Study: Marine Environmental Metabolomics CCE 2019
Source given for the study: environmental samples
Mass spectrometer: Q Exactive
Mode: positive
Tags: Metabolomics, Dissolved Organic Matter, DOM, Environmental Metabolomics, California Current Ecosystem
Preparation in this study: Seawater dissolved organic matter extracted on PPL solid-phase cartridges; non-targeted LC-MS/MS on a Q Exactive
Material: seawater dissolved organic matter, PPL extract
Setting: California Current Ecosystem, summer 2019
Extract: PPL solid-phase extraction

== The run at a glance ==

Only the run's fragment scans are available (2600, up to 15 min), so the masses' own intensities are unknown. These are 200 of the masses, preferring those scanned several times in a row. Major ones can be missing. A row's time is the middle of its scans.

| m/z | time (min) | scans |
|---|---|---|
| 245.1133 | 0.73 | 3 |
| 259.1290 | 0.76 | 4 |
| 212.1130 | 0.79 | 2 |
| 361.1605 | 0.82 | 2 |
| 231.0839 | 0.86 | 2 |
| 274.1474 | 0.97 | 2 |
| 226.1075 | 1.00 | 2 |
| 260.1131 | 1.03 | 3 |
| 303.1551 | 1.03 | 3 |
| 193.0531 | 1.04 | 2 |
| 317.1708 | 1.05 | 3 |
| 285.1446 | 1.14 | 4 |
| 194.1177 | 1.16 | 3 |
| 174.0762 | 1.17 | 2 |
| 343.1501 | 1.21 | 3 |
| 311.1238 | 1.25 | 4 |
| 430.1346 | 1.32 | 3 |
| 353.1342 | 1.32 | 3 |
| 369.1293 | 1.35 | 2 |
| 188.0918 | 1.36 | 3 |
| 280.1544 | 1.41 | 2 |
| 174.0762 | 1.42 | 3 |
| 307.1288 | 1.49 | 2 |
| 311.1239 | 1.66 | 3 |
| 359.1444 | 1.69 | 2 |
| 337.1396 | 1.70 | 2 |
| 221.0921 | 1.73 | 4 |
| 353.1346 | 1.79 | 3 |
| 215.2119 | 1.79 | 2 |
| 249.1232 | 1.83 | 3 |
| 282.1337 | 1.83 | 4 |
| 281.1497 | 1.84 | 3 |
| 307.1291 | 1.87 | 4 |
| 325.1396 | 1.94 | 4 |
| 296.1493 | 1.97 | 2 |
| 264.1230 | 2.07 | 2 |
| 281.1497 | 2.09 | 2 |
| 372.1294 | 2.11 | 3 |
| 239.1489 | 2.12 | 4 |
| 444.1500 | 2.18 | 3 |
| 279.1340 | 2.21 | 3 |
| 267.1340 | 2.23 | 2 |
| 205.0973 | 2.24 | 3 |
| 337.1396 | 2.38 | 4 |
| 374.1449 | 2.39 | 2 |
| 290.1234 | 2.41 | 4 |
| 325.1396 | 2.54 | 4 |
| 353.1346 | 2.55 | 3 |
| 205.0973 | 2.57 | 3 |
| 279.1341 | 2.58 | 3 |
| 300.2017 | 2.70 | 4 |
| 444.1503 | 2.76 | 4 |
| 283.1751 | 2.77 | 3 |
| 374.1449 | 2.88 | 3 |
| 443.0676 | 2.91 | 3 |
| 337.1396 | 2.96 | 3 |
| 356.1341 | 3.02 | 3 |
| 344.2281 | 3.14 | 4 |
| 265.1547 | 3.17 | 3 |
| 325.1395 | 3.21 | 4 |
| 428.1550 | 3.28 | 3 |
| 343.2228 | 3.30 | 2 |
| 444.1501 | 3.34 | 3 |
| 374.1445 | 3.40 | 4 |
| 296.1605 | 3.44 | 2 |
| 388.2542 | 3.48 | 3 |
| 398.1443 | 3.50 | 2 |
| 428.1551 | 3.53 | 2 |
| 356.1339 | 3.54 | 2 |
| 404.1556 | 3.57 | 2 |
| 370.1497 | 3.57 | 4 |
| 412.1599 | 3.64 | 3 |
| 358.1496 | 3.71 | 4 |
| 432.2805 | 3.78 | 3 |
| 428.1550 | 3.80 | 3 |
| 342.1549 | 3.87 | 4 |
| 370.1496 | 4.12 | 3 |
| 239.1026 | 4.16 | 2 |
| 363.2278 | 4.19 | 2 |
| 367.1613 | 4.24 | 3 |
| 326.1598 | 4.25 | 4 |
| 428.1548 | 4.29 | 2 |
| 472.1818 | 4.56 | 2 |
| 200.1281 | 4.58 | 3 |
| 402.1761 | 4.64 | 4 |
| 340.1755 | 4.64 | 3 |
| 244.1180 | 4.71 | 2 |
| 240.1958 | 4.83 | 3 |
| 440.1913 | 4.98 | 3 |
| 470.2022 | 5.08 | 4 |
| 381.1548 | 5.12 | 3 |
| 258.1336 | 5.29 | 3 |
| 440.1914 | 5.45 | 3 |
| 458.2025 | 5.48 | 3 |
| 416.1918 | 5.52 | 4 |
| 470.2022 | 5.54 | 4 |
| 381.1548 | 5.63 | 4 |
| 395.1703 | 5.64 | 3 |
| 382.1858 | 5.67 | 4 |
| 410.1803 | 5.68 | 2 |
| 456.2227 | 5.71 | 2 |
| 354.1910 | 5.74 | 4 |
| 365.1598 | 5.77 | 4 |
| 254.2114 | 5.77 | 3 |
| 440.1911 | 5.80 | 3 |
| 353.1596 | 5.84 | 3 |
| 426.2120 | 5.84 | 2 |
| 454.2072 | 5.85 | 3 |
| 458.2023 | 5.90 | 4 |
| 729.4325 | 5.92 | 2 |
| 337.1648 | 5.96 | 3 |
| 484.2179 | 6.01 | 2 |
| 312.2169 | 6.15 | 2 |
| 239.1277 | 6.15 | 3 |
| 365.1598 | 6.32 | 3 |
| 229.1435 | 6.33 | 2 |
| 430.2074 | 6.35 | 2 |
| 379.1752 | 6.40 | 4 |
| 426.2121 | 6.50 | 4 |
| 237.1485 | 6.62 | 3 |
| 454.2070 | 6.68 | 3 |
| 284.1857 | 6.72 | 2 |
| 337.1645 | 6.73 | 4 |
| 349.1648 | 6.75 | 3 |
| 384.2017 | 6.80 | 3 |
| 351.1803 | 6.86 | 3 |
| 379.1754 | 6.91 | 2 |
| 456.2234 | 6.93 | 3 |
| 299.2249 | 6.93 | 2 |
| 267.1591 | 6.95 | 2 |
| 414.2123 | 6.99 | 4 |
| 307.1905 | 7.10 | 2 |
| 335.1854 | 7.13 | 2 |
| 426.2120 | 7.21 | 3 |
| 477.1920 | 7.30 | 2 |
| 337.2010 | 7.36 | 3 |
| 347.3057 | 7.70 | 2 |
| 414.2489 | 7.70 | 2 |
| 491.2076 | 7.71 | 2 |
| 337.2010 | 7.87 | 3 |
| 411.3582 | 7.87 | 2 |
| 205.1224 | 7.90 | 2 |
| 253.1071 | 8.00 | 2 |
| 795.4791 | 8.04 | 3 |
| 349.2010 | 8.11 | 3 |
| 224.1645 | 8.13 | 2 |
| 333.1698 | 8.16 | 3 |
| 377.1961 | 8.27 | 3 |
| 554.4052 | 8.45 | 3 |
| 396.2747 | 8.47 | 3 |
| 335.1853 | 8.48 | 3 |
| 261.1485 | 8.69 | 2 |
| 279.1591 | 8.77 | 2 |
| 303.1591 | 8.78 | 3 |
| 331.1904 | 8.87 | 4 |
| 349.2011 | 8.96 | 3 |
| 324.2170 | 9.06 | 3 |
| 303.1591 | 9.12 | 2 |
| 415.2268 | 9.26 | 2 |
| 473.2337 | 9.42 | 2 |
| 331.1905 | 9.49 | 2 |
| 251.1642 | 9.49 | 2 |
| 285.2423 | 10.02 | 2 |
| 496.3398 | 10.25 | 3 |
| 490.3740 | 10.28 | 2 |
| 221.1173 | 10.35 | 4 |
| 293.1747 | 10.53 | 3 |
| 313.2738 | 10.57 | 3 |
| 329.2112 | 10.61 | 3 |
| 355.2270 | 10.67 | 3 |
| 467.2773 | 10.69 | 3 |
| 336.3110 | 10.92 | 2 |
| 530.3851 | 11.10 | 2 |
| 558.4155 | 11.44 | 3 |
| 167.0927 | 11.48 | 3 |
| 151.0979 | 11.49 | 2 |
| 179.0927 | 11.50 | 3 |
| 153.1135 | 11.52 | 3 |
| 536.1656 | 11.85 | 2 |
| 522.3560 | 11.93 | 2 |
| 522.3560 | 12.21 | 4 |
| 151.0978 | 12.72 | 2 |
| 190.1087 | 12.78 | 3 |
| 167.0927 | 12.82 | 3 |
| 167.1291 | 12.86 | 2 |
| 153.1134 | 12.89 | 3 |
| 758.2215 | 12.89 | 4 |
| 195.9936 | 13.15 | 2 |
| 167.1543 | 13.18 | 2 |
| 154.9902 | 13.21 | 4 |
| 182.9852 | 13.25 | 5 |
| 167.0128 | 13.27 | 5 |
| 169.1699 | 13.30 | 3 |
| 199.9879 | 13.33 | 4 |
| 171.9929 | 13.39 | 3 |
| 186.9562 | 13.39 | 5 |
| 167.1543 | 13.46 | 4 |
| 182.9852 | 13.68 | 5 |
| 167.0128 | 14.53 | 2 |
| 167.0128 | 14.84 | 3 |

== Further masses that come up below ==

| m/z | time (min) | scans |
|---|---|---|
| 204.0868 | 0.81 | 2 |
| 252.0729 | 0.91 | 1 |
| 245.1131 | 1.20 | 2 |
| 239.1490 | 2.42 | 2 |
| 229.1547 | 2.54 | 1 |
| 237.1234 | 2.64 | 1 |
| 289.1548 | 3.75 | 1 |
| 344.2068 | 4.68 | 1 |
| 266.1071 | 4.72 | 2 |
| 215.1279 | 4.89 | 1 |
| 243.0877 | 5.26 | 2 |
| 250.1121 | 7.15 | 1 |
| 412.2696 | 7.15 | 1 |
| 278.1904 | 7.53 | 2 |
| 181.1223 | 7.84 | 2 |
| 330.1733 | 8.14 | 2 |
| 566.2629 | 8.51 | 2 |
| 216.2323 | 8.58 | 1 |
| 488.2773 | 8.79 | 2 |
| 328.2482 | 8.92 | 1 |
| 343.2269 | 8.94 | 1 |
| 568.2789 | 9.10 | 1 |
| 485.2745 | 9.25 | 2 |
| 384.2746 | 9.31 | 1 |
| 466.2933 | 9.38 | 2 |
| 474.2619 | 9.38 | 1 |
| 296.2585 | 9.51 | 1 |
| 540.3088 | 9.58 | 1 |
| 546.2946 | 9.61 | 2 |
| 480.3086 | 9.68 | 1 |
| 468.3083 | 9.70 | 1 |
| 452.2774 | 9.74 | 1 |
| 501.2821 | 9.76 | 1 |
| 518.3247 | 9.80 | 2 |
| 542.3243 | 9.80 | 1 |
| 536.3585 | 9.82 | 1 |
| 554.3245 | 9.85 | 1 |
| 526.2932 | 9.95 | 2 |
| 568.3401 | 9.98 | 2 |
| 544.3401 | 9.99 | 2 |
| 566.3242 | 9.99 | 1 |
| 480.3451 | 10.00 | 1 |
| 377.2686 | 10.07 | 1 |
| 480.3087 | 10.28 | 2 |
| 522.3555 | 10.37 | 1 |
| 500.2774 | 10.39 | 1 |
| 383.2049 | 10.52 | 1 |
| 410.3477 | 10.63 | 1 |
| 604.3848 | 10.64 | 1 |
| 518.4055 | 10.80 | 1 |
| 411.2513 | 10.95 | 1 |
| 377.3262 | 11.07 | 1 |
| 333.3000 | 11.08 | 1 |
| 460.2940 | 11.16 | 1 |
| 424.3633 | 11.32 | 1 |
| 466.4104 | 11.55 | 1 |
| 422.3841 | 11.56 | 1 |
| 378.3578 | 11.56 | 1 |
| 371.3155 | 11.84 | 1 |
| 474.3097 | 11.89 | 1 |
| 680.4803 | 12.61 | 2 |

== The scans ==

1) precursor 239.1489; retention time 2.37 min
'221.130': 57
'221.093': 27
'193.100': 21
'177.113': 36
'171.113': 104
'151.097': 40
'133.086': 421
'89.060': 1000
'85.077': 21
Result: Likely pentaethylene glycol, OCCOCCOCCOCCOCCO (C10H22O6, [M+H]+). Class: Organooxygen compounds.
Assigned peaks: 89.060 C4H9O2+ (piece *CCOCCO) | 151.097 C6H15O4+ (piece *OCCOCCOCCO)
Structure candidates for C10H22O6 [M+H]+, most likely first: pentaethylene glycol, OCCOCCOCCOCCOCCO: 83% | other: 17%

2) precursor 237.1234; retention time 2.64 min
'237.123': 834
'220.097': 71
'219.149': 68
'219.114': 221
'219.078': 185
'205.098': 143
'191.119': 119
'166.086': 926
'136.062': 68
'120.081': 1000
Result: Tentatively Ala-phe, CC(N)C(=O)NC(Cc1ccccc1)C(=O)O or a related isomer (C12H16N2O3, [M+H]+).
Assigned peaks: 120.081 C8H10N+ (C4H7NO3 lost) | 166.086 C9H12NO2+ (C3H5NO lost) | 191.119 C11H15N2O+ (CH2O2 lost) | 205.098 C11H13N2O2+ (CH4O lost) | 219.114 C12H15N2O2+ (H2O lost) | 220.097 C12H14NO3+ (NH3 lost) | 237.123 C12H17N2O3+ (precursor)

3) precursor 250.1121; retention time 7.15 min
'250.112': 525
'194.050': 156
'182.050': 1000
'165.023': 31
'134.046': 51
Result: Tentatively N-(3-methylbut-2-enyl)-2-methylsulfanyl-7H-purin-6-amine, CSc1nc(NCC=C(C)C)c2[nH]cnc2n1 (C11H15N5S, [M+H]+).
Assigned peaks: 134.046 C5H4N5+ (C6H12S lost) | 182.050 C6H8N5S+ (C5H8 lost) | 194.050 C7H8N5S+ (C4H8 lost) | 250.112 C11H16N5S+ (precursor)
Structure candidates for C11H15N5S [M+H]+, most likely first: N-(3-methylbut-2-enyl)-2-methylsulfanyl-7H-purin-6-amine, CSc1nc(NCC=C(C)C)c2[nH]cnc2n1: 61% | other: 39%

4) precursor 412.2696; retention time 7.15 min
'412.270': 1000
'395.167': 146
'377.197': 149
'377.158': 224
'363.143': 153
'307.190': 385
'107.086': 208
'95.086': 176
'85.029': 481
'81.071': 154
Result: Level 3: CAR 15:3;O2 | C22H37NO6 | [M+H]+.
Assigned peaks: 81.071 C6H9+ | 85.029 C4H5O2+ | 95.086 C7H11+ | 107.086 C8H11+ | 307.190 C18H27O4+ (C4H11NO2 lost) | 412.270 C22H38NO6+ (precursor)

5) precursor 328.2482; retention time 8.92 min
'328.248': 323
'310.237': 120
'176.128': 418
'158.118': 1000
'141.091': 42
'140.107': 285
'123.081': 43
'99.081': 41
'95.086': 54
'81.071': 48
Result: [M+H]+ of C18H33NO4; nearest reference CC(C)CC1NC(=O)CCCCCCCC(C)OC(=O)CC1O, or a close isomer.
Assigned peaks: 123.081 C8H11O+ | 140.107 C8H14NO+ (C10H20O3 lost) | 158.118 C8H16NO2+ (C10H18O2 lost) | 176.128 C8H18NO3+ (C10H16O lost) | 310.237 C18H32NO3+ (H2O lost) | 328.248 C18H34NO4+ (precursor)

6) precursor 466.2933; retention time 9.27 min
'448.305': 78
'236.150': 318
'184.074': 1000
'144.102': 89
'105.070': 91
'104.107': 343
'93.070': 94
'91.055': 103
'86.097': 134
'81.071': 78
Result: Lipid: LPC 14:1 (C22H44NO7P, [M+H]+). Double-bond position and branching are not determined.
Assigned peaks: 81.071 C6H9+ | 86.097 C5H12N+ | 91.055 C7H7+ | 93.070 C7H9+ | 104.107 C5H14NO+ | 105.070 C8H9+ | 144.102 C7H14NO2+ | 184.074 C5H15NO4P+

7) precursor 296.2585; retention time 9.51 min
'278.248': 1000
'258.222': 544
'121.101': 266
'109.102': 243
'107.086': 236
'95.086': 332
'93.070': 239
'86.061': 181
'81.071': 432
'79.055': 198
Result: Tentatively the lipid SPB 18:3;O2 (C18H33NO2, [M+H]+).
Assigned peaks: 79.055 C6H7+ | 81.071 C6H9+ | 86.061 C4H8NO+ | 93.070 C7H9+ | 95.086 C7H11+ | 107.086 C8H11+ (C10H23NO2 lost) | 109.102 C8H13+ (C10H21NO2 lost) | 278.248 C18H32NO+ (H2O lost)

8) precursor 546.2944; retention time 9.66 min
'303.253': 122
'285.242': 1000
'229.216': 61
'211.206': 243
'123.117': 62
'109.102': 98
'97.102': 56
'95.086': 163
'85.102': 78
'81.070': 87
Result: Tentatively the lipid SQMG 14:0 (C23H44O11S, [M+NH4]+).
Assigned peaks: 81.070 C6H9+ | 85.102 C6H13+ | 95.086 C7H11+ | 97.102 C7H13+ | 109.102 C8H13+ | 123.117 C9H15+ | 211.206 C14H27O+ | 229.216 C14H29O2+ | 285.242 C17H33O3+ | 303.253 C17H35O4+

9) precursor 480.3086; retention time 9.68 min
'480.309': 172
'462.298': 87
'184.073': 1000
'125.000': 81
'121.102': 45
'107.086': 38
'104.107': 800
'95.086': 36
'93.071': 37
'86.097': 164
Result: [M+H]+ of LPC 15:1, C23H46NO7P (rule-based lipid annotation).
Assigned peaks: 86.097 C5H12N+ | 104.107 C5H14NO+ | 125.000 C2H6O4P+ | 184.073 C5H15NO4P+ | 462.298 C23H45NO6P+ (H2O lost) | 480.309 C23H47NO7P+ (precursor)

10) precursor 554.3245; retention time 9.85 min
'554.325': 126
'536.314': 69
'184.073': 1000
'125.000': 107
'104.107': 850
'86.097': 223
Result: LPC 21:6, C29H48NO7P, [M+H]+; lysophosphatidylcholine by its class-specific fragments.
Assigned peaks: 86.097 C5H12N+ | 104.107 C5H14NO+ | 125.000 C2H6O4P+ | 184.073 C5H15NO4P+ | 536.314 C29H47NO6P+ (H2O lost) | 554.325 C29H49NO7P+ (precursor)

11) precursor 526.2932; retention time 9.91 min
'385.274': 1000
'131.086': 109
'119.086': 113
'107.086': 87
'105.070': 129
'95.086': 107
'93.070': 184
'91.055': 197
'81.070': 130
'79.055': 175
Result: lysophosphatidylethanolamine; LPE 22:6; C27H44NO7P; [M+H]+.
Assigned peaks: 79.055 C6H7+ | 81.070 C6H9+ | 91.055 C7H7+ | 93.070 C7H9+ | 95.086 C7H11+ | 105.070 C8H9+ | 107.086 C8H11+ | 119.086 C9H11+ | 131.086 C10H11+ | 385.274 C25H37O3+ (C2H8NO4P lost)

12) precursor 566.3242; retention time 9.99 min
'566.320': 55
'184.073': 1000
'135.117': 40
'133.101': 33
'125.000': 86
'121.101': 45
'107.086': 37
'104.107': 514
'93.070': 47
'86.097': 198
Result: Tentatively the lipid LPC 22:7 (C30H48NO7P, [M+H]+).
Assigned peaks: 86.097 C5H12N+ | 93.070 C7H9+ | 104.107 C5H14NO+ | 125.000 C2H6O4P+ | 184.073 C5H15NO4P+ | 566.320 C30H49NO7P+ (precursor)

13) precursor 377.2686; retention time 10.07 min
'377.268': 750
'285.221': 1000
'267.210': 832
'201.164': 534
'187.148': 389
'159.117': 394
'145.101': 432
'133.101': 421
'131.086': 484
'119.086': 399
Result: Likely the lipid MG 20:5 (C23H36O4, [M+H]+).
Assigned peaks: 119.086 C9H11+ | 131.086 C10H11+ | 159.117 C12H15+ | 187.148 C14H19+ (C9H18O4 lost) | 201.164 C15H21+ (C8H16O4 lost) | 267.210 C20H27+ | 285.221 C20H29O+ (C3H8O3 lost) | 377.268 C23H37O4+ (precursor)

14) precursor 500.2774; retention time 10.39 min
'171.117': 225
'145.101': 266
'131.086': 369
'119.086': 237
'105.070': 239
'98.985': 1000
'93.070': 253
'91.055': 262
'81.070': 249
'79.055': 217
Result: Likely the lipid LPA 22:6 (C25H39O7P, [M+NH4]+).
Assigned peaks: 79.055 C6H7+ | 81.070 C6H9+ | 91.055 C7H7+ | 93.070 C7H9+ | 98.985 H4O4P+ | 105.070 C8H9+ | 119.086 C9H11+ | 131.086 C10H11+ | 171.117 C13H15+

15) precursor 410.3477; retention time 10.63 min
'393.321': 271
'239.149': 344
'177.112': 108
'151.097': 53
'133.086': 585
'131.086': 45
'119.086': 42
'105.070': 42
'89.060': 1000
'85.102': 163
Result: Tentatively 2-[2-[2-[2-(2-undecoxyethoxy)ethoxy]ethoxy]ethoxy]ethanol, CCCCCCCCCCCOCCOCCOCCOCCOCCO or a related isomer (C21H44O6, [M+NH4]+). Class: Organooxygen compounds.
Assigned peaks: 85.102 C6H13+ | 105.070 C8H9+ | 119.086 C9H11+ | 131.086 C10H11+ | 151.097 C6H15O4+ | 239.149 C10H23O6+ (C11H25N lost) | 393.321 C21H45O6+ (NH3 lost)

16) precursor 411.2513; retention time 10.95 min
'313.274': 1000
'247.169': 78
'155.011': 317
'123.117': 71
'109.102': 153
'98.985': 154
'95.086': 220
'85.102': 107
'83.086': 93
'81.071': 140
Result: Likely the lipid LPA 16:0 (C19H39O7P, [M+H]+).
Assigned peaks: 81.071 C6H9+ | 83.086 C6H11+ | 85.102 C6H13+ | 95.086 C7H11+ | 98.985 H4O4P+ | 109.102 C8H13+ | 123.117 C9H15+ | 155.011 C3H8O5P+ | 247.169 C16H23O2+ | 313.274 C19H37O3+ (H3PO4 lost)

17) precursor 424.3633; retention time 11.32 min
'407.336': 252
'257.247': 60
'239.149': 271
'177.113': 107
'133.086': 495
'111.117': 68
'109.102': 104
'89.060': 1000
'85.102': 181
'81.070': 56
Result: [M+NH4]+ of C22H46O6; probably Laureth-5, CCCCCCCCCCCCOCCOCCOCCOCCOCCO or a near isomer.
Assigned peaks: 81.070 C6H9+ | 85.102 C6H13+ | 109.102 C8H13+ | 111.117 C8H15+ | 239.149 C10H23O6+ (C12H27N lost)

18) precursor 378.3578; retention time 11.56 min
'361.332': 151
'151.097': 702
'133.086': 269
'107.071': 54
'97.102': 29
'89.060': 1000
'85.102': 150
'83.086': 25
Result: Tentatively 2-[2-(2-pentadecoxyethoxy)ethoxy]ethanol, CCCCCCCCCCCCCCCOCCOCCOCCO or a related isomer (C21H44O4, [M+NH4]+). Class: Organooxygen compounds.
Assigned peaks: 85.102 C6H13+ | 107.071 C4H11O3+ | 151.097 C6H15O4+ | 361.332 C21H45O4+ (NH3 lost)

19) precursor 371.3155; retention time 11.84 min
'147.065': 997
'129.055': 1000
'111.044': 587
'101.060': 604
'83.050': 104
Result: Putatively Di(2-ethylhexyl) adipate (C22H42O4, [M+H]+): CCCCC(CC)COC(=O)CCCCC(=O)OCC(CC)CCCC. Class: Lipids and lipid-like molecules / Fatty Acyls.
Assigned peaks: 83.050 C5H7O+ | 101.060 C5H9O2+ | 111.044 C6H7O2+ | 129.055 C6H9O3+ | 147.065 C6H11O4+

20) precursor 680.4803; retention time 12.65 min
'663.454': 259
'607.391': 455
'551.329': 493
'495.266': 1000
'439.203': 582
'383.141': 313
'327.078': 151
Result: Likely Tris(2,4-di-tert-butylphenyl)phosphate, CC(C)(C)c1ccc(OP(=O)(Oc2ccc(C(C)(C)C)cc2C(C)(C)C)Oc2ccc(C(C)(C)C)cc2C(C)(C)C)c(C(C)(C)C)c1 (C42H63O4P, [M+NH4]+). Class: Organic phosphoric acids and derivatives.
Assigned peaks: 327.078 C18H16O4P+ | 383.141 C22H24O4P+ | 439.203 C26H32O4P+ | 495.266 C30H40O4P+ (C12H27N lost) | 551.329 C34H48O4P+ (C8H19N lost) | 607.391 C38H56O4P+ (C4H11N lost) | 663.454 C42H64O4P+ (NH3 lost)
Structure candidates for C42H63O4P [M+NH4]+, most likely first: Tris(2,4-di-tert-butylphenyl)phosphate, CC(C)(C)c1ccc(OP(=O)(Oc2ccc(C(C)(C)C)cc2C(C)(C)C)Oc2ccc(C(C)(C)C)cc2C(C)(C)C)c(C(C)(C)C)c1: 84% | other: 16%

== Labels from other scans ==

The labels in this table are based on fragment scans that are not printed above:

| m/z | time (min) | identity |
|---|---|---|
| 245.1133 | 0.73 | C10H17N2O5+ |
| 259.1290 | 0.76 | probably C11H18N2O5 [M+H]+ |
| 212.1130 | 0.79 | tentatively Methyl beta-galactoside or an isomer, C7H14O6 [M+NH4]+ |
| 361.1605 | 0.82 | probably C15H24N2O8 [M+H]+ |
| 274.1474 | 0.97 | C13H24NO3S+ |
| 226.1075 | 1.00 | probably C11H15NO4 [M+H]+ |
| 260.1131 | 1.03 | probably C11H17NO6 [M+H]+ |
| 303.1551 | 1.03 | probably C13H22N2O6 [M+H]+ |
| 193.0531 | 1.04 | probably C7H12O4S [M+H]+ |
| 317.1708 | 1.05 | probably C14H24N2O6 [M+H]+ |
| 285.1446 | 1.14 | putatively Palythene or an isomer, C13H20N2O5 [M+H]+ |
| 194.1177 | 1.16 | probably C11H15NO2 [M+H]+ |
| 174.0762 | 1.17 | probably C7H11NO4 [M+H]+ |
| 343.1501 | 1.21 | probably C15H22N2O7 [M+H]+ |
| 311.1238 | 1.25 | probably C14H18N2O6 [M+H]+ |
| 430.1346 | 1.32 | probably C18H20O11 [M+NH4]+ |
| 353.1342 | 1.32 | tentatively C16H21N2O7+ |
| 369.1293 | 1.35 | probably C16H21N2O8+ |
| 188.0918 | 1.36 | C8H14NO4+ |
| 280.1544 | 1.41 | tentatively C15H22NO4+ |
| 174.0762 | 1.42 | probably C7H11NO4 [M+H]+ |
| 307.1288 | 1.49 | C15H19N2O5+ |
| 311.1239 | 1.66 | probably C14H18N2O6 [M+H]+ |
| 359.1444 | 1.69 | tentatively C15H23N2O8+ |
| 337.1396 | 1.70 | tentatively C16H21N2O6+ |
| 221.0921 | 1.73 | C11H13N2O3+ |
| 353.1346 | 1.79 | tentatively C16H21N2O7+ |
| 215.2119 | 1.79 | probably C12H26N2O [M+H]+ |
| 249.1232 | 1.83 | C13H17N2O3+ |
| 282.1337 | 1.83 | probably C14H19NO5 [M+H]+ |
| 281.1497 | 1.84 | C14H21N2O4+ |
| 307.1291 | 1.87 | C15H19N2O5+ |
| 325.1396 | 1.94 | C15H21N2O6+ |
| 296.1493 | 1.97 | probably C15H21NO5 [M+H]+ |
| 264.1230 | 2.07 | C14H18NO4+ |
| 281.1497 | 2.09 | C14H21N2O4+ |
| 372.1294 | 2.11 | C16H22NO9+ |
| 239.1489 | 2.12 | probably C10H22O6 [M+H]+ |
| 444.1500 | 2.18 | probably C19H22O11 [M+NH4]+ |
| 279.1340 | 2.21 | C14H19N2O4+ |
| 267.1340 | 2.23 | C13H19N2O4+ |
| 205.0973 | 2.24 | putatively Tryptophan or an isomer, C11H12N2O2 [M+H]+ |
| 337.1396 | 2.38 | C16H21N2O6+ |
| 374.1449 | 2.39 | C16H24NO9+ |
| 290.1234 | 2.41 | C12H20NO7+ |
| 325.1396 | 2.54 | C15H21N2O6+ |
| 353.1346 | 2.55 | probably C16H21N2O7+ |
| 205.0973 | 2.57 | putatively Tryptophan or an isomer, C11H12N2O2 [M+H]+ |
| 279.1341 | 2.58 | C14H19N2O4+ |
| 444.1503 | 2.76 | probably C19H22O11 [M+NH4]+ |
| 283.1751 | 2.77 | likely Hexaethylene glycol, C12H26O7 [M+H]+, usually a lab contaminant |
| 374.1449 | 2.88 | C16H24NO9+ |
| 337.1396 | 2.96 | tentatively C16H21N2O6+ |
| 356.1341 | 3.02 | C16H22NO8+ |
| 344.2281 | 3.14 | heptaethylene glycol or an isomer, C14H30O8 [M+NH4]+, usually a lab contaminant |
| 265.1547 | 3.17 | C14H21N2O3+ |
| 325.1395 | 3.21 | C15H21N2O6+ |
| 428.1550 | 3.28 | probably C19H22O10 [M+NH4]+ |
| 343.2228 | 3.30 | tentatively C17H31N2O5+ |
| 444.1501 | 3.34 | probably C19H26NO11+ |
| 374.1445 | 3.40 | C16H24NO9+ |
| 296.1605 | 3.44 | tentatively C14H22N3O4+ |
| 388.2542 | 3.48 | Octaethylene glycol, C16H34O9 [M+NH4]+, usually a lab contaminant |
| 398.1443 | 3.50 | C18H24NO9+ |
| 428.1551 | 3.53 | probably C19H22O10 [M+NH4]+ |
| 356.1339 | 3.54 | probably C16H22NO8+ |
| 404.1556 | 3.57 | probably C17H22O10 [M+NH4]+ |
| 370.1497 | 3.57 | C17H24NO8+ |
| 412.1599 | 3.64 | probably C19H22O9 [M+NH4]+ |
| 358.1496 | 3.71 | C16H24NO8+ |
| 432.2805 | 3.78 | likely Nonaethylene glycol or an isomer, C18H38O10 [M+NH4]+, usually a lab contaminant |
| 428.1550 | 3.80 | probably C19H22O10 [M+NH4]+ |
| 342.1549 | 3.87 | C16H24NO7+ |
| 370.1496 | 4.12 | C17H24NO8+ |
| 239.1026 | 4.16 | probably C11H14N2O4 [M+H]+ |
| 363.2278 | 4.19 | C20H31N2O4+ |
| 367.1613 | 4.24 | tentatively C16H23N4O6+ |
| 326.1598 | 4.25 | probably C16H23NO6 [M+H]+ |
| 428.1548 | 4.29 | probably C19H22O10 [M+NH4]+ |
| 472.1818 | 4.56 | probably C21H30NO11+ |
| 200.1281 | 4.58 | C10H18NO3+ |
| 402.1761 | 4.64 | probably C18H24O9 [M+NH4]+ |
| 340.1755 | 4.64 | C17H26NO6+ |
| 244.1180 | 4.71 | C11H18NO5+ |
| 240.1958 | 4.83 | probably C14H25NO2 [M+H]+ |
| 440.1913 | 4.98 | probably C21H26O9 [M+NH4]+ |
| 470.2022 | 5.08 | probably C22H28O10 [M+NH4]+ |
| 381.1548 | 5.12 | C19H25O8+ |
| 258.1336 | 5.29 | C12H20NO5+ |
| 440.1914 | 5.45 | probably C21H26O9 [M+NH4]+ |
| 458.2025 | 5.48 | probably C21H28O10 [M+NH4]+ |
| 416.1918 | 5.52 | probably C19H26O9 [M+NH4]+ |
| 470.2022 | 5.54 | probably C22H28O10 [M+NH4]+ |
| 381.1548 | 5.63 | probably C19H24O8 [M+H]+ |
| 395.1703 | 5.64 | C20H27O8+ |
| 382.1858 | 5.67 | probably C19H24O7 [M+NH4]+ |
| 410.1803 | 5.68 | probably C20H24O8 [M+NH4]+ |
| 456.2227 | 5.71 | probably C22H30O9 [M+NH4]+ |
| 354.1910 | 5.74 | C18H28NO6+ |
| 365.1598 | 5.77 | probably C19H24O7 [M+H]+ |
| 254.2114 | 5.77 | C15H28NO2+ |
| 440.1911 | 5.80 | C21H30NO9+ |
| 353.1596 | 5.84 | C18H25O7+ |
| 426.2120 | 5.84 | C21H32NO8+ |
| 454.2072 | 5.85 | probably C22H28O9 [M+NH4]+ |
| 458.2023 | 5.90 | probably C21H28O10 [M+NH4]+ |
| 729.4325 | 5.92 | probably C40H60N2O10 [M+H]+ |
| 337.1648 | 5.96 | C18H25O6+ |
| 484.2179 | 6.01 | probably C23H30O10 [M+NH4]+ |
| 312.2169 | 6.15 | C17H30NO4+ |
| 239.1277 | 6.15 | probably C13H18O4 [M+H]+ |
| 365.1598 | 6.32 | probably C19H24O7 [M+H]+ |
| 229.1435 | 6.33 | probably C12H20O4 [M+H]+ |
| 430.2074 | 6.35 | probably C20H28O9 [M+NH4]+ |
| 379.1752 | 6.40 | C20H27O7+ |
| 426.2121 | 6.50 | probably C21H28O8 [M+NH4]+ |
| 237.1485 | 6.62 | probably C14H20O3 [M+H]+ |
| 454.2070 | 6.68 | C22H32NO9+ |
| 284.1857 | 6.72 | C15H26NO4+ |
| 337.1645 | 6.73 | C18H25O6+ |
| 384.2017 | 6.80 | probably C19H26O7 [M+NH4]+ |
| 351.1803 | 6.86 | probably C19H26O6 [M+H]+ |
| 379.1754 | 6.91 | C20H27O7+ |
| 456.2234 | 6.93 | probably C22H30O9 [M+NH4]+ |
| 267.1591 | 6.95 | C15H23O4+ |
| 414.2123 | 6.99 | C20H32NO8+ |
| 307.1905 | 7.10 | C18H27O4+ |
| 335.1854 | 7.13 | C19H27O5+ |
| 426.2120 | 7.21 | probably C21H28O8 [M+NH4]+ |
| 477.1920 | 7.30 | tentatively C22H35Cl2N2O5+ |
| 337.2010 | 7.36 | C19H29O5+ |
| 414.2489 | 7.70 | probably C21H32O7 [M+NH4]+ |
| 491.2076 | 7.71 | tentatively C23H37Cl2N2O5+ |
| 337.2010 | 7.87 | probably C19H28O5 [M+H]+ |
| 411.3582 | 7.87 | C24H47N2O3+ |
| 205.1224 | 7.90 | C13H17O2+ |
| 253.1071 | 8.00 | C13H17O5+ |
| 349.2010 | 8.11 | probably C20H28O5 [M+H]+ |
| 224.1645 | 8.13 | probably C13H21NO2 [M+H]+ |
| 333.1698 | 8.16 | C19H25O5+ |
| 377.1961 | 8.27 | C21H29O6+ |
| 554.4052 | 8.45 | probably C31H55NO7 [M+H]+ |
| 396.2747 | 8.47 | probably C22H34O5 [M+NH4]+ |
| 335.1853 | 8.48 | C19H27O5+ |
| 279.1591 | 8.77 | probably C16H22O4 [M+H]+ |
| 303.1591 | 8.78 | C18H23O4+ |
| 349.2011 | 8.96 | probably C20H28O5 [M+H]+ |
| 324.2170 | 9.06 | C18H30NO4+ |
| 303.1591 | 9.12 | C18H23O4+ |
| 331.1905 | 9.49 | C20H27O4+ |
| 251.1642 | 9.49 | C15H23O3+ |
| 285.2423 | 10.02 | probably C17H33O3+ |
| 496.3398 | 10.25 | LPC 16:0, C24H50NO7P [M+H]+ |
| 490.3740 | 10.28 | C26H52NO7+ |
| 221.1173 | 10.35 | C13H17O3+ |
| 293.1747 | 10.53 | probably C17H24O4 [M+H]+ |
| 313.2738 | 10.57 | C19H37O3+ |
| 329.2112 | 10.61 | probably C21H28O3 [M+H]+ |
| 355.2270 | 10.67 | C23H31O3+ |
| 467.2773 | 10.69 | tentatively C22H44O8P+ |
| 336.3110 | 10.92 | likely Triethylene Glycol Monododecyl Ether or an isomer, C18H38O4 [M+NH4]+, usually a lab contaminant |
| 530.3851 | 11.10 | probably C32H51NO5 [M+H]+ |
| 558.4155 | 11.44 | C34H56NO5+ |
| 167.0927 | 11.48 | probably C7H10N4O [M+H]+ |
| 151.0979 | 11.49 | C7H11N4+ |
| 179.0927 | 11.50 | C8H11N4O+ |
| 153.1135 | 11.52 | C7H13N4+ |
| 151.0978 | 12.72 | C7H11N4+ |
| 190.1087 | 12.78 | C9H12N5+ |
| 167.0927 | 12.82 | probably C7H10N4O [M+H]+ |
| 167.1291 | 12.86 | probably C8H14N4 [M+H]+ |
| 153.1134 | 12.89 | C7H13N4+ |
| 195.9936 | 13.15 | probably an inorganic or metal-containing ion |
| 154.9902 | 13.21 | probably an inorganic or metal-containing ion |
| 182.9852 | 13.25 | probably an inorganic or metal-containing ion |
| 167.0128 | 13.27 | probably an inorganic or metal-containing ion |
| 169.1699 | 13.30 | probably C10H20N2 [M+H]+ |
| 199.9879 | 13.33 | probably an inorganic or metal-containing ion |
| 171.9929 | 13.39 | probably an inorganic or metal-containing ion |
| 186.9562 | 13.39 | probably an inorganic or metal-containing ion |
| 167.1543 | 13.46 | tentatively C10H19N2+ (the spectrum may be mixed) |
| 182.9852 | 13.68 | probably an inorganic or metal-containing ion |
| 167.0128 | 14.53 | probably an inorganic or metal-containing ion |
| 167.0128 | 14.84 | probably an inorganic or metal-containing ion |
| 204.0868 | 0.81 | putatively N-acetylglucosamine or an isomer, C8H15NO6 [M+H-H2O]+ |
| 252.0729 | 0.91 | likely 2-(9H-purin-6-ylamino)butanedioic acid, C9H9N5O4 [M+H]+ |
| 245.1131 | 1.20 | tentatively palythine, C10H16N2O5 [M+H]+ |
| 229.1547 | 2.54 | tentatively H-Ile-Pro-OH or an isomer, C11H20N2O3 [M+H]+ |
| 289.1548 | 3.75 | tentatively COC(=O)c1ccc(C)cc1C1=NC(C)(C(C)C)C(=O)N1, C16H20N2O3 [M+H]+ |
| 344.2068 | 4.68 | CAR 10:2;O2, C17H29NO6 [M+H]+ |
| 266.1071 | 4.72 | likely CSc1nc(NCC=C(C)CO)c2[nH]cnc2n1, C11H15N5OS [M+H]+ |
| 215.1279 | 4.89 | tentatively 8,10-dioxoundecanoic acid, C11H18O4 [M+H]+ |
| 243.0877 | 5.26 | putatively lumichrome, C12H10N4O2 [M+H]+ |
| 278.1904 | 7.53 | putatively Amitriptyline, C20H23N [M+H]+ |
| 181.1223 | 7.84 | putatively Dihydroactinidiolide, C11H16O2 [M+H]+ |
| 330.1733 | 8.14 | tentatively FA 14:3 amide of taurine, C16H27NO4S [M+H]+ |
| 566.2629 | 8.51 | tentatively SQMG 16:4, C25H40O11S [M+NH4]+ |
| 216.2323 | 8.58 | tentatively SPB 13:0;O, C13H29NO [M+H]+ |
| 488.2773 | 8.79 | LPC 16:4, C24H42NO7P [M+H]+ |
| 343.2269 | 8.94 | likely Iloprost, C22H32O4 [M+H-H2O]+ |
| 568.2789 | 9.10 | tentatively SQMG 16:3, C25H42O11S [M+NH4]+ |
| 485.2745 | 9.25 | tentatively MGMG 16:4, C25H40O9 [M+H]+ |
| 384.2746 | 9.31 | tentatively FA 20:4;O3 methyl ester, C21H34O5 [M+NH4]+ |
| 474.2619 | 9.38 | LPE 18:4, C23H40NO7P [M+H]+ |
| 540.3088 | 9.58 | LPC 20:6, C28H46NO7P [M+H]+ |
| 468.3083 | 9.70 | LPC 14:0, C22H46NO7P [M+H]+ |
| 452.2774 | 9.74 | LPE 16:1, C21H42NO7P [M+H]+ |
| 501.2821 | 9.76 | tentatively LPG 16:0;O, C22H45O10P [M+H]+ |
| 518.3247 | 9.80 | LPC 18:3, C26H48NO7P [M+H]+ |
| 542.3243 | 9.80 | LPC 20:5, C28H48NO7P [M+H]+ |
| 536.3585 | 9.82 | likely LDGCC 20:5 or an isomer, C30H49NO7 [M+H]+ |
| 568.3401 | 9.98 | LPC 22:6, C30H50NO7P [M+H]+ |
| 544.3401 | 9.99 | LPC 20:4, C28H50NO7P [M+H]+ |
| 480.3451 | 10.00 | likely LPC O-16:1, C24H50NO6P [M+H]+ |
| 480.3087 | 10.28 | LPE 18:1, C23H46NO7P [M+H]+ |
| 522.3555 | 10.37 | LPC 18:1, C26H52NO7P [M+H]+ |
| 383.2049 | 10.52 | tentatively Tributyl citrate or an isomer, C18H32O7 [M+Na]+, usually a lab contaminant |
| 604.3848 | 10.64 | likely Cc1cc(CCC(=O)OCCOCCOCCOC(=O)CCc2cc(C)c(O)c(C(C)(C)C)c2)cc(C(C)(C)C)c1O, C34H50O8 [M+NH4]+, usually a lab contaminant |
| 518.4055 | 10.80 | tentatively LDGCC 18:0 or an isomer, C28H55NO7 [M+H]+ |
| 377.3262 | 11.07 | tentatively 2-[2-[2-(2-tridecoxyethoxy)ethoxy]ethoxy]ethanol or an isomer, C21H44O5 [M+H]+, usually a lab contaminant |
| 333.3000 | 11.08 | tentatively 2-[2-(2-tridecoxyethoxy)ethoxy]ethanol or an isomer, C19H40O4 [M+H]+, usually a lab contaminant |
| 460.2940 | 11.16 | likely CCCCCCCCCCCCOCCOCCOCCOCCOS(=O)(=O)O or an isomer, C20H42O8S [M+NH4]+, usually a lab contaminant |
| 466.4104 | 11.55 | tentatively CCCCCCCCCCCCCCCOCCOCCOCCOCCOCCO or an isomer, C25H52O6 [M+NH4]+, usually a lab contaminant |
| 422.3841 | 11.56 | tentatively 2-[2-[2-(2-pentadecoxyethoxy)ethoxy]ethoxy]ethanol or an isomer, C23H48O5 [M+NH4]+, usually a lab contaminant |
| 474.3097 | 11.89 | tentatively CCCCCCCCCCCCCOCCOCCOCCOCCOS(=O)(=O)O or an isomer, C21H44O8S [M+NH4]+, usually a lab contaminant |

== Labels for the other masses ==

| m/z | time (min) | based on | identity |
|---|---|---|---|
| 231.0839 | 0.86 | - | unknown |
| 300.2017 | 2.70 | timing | probably [M+NH4]+ of the molecule that gives 283.1751 (likely Hexaethylene glycol), usually a lab contaminant |
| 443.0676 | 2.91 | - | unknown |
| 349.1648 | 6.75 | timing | probably [M+H-H2O]+ of the molecule that gives 384.2017 (C19H26O7) |
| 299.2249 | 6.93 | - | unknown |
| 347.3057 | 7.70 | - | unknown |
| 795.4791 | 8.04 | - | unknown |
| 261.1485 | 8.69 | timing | probably [M+H-H2O]+ of the molecule that gives 279.1591 (C16H22O4) |
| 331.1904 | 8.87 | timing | probably [M+H-H2O]+ of the molecule that gives 349.2011 (C20H28O5) |
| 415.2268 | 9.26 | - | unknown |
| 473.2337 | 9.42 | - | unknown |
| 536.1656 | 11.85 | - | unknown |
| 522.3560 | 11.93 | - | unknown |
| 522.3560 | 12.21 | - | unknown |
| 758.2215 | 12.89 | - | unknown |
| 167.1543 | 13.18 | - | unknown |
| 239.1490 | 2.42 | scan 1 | likely pentaethylene glycol, C10H22O6 [M+H]+, usually a lab contaminant |
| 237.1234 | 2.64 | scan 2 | tentatively Ala-phe or an isomer, C12H16N2O3 [M+H]+ |
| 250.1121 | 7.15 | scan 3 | tentatively N-(3-methylbut-2-enyl)-2-methylsulfanyl-7H-purin-6-amine, C11H15N5S [M+H]+ |
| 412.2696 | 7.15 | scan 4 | CAR 15:3;O2, C22H37NO6 [M+H]+ |
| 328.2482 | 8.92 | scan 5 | tentatively CC(C)CC1NC(=O)CCCCCCCC(C)OC(=O)CC1O or an isomer, C18H33NO4 [M+H]+ |
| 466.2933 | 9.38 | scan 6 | LPC 14:1, C22H44NO7P [M+H]+ |
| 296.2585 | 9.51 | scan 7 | tentatively SPB 18:3;O2, C18H33NO2 [M+H]+ |
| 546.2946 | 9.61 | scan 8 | tentatively SQMG 14:0, C23H44O11S [M+NH4]+ |
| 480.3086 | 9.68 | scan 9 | LPC 15:1, C23H46NO7P [M+H]+ |
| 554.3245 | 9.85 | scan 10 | LPC 21:6, C29H48NO7P [M+H]+ |
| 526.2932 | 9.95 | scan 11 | LPE 22:6, C27H44NO7P [M+H]+ |
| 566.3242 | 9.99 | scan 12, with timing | tentatively LPC 22:7, C30H48NO7P [M+H]+, though it may just be [M+Na]+ of the molecule that gives 544.3401 (LPC 20:4) |
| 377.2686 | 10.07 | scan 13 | likely MG 20:5, C23H36O4 [M+H]+ |
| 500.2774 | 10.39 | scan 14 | likely LPA 22:6, C25H39O7P [M+NH4]+ |
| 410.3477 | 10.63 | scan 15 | tentatively 2-[2-[2-[2-(2-undecoxyethoxy)ethoxy]ethoxy]ethoxy]ethanol or an isomer, C21H44O6 [M+NH4]+, usually a lab contaminant |
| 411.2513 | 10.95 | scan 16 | likely LPA 16:0, C19H39O7P [M+H]+ |
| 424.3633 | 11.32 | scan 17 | likely Laureth-5 or an isomer, C22H46O6 [M+NH4]+, usually a lab contaminant |
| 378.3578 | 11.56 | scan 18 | tentatively 2-[2-(2-pentadecoxyethoxy)ethoxy]ethanol or an isomer, C21H44O4 [M+NH4]+, usually a lab contaminant |
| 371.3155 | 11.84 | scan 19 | putatively Di(2-ethylhexyl) adipate, C22H42O4 [M+H]+, usually a lab contaminant |
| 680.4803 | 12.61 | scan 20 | likely Tris(2,4-di-tert-butylphenyl)phosphate, C42H63O4P [M+NH4]+, usually a lab contaminant |

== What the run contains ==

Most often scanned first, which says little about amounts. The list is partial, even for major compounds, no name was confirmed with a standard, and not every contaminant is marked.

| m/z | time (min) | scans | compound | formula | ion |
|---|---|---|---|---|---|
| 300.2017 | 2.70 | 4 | likely Hexaethylene glycol, usually a lab contaminant | C12H26O7 | probably [M+NH4]+ |
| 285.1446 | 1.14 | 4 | putatively Palythene or an isomer | C13H20N2O5 | [M+H]+ |
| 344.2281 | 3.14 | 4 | heptaethylene glycol or an isomer, usually a lab contaminant | C14H30O8 | [M+NH4]+ |
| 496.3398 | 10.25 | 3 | LPC 16:0 | C24H50NO7P | [M+H]+ |
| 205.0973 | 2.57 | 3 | putatively Tryptophan or an isomer | C11H12N2O2 | [M+H]+ |
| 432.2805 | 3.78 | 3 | likely Nonaethylene glycol or an isomer, usually a lab contaminant | C18H38O10 | [M+NH4]+ |
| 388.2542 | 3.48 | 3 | Octaethylene glycol, usually a lab contaminant | C16H34O9 | [M+NH4]+ |
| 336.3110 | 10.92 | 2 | likely Triethylene Glycol Monododecyl Ether or an isomer, usually a lab contaminant | C18H38O4 | [M+NH4]+ |
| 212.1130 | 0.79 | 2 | tentatively Methyl beta-galactoside or an isomer | C7H14O6 | [M+NH4]+ |
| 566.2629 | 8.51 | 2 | tentatively SQMG 16:4 | C25H40O11S | [M+NH4]+ |
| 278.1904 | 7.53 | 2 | putatively Amitriptyline | C20H23N | [M+H]+ |
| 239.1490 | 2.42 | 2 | likely pentaethylene glycol, usually a lab contaminant | C10H22O6 | [M+H]+ |
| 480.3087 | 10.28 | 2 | LPE 18:1 | C23H46NO7P | [M+H]+ |
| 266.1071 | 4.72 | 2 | likely CSc1nc(NCC=C(C)CO)c2[nH]cnc2n1 | C11H15N5OS | [M+H]+ |
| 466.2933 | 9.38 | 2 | LPC 14:1 | C22H44NO7P | [M+H]+ |
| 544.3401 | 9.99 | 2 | LPC 20:4 | C28H50NO7P | [M+H]+ |
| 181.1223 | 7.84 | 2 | putatively Dihydroactinidiolide | C11H16O2 | [M+H]+ |
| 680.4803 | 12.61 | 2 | likely Tris(2,4-di-tert-butylphenyl)phosphate, usually a lab contaminant | C42H63O4P | [M+NH4]+ |
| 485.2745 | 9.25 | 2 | tentatively MGMG 16:4 | C25H40O9 | [M+H]+ |
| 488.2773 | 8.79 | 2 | LPC 16:4 | C24H42NO7P | [M+H]+ |
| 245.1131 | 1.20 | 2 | tentatively palythine | C10H16N2O5 | [M+H]+ |
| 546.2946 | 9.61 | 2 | tentatively SQMG 14:0 | C23H44O11S | [M+NH4]+ |
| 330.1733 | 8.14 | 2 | tentatively FA 14:3 amide of taurine | C16H27NO4S | [M+H]+ |
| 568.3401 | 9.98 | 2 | LPC 22:6 | C30H50NO7P | [M+H]+ |
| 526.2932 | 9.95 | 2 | LPE 22:6 | C27H44NO7P | [M+H]+ |
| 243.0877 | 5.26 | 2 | putatively lumichrome | C12H10N4O2 | [M+H]+ |
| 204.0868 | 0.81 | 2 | putatively N-acetylglucosamine or an isomer | C8H15NO6 | [M+H-H2O]+ |
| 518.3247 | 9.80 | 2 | LPC 18:3 | C26H48NO7P | [M+H]+ |
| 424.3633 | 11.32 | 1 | likely Laureth-5 or an isomer, usually a lab contaminant | C22H46O6 | [M+NH4]+ |
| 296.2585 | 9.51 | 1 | tentatively SPB 18:3;O2 | C18H33NO2 | [M+H]+ |
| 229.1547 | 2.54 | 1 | tentatively H-Ile-Pro-OH or an isomer | C11H20N2O3 | [M+H]+ |
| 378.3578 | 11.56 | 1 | tentatively 2-[2-(2-pentadecoxyethoxy)ethoxy]ethanol or an isomer, usually a lab contaminant | C21H44O4 | [M+NH4]+ |
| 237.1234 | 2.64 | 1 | tentatively Ala-phe or an isomer | C12H16N2O3 | [M+H]+ |
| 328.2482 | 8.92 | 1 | tentatively CC(C)CC1NC(=O)CCCCCCCC(C)OC(=O)CC1O or an isomer | C18H33NO4 | [M+H]+ |
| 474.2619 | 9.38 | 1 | LPE 18:4 | C23H40NO7P | [M+H]+ |
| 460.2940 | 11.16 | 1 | likely CCCCCCCCCCCCOCCOCCOCCOCCOS(=O)(=O)O or an isomer, usually a lab contaminant | C20H42O8S | [M+NH4]+ |
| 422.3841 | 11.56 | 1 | tentatively 2-[2-[2-(2-pentadecoxyethoxy)ethoxy]ethoxy]ethanol or an isomer, usually a lab contaminant | C23H48O5 | [M+NH4]+ |
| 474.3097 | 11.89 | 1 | tentatively CCCCCCCCCCCCCOCCOCCOCCOCCOS(=O)(=O)O or an isomer, usually a lab contaminant | C21H44O8S | [M+NH4]+ |
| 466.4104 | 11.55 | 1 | tentatively CCCCCCCCCCCCCCCOCCOCCOCCOCCOCCO or an isomer, usually a lab contaminant | C25H52O6 | [M+NH4]+ |
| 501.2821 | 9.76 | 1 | tentatively LPG 16:0;O | C22H45O10P | [M+H]+ |
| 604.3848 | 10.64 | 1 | likely Cc1cc(CCC(=O)OCCOCCOCCOC(=O)CCc2cc(C)c(O)c(C(C)(C)C)c2)cc(C(C)(C)C)c1O, usually a lab contaminant | C34H50O8 | [M+NH4]+ |
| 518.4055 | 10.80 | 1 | tentatively LDGCC 18:0 or an isomer | C28H55NO7 | [M+H]+ |
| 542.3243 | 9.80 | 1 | LPC 20:5 | C28H48NO7P | [M+H]+ |
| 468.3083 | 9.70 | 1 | LPC 14:0 | C22H46NO7P | [M+H]+ |
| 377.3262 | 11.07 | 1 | tentatively 2-[2-[2-(2-tridecoxyethoxy)ethoxy]ethoxy]ethanol or an isomer, usually a lab contaminant | C21H44O5 | [M+H]+ |
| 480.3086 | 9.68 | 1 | LPC 15:1 | C23H46NO7P | [M+H]+ |
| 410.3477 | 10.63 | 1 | tentatively 2-[2-[2-[2-(2-undecoxyethoxy)ethoxy]ethoxy]ethoxy]ethanol or an isomer, usually a lab contaminant | C21H44O6 | [M+NH4]+ |
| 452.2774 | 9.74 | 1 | LPE 16:1 | C21H42NO7P | [M+H]+ |
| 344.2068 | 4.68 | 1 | CAR 10:2;O2 | C17H29NO6 | [M+H]+ |
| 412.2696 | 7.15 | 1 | CAR 15:3;O2 | C22H37NO6 | [M+H]+ |
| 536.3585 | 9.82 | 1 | likely LDGCC 20:5 or an isomer | C30H49NO7 | [M+H]+ |
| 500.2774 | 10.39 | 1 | likely LPA 22:6 | C25H39O7P | [M+NH4]+ |
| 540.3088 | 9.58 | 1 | LPC 20:6 | C28H46NO7P | [M+H]+ |
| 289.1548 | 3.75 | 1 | tentatively COC(=O)c1ccc(C)cc1C1=NC(C)(C(C)C)C(=O)N1 | C16H20N2O3 | [M+H]+ |
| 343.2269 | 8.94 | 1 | likely Iloprost | C22H32O4 | [M+H-H2O]+ |
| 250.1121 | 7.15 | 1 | tentatively N-(3-methylbut-2-enyl)-2-methylsulfanyl-7H-purin-6-amine | C11H15N5S | [M+H]+ |
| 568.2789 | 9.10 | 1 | tentatively SQMG 16:3 | C25H42O11S | [M+NH4]+ |
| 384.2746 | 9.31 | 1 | tentatively FA 20:4;O3 methyl ester | C21H34O5 | [M+NH4]+ |
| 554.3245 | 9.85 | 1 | LPC 21:6 | C29H48NO7P | [M+H]+ |
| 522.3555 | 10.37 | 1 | LPC 18:1 | C26H52NO7P | [M+H]+ |
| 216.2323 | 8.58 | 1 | tentatively SPB 13:0;O | C13H29NO | [M+H]+ |
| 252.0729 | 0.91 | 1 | likely 2-(9H-purin-6-ylamino)butanedioic acid | C9H9N5O4 | [M+H]+ |
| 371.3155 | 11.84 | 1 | putatively Di(2-ethylhexyl) adipate, usually a lab contaminant | C22H42O4 | [M+H]+ |
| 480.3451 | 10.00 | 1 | likely LPC O-16:1 | C24H50NO6P | [M+H]+ |
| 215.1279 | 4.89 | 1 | tentatively 8,10-dioxoundecanoic acid | C11H18O4 | [M+H]+ |
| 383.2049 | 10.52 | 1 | tentatively Tributyl citrate or an isomer, usually a lab contaminant | C18H32O7 | [M+Na]+ |
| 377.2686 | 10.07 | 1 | likely MG 20:5 | C23H36O4 | [M+H]+ |
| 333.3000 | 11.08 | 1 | tentatively 2-[2-(2-tridecoxyethoxy)ethoxy]ethanol or an isomer, usually a lab contaminant | C19H40O4 | [M+H]+ |
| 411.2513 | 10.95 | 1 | likely LPA 16:0 | C19H39O7P | [M+H]+ |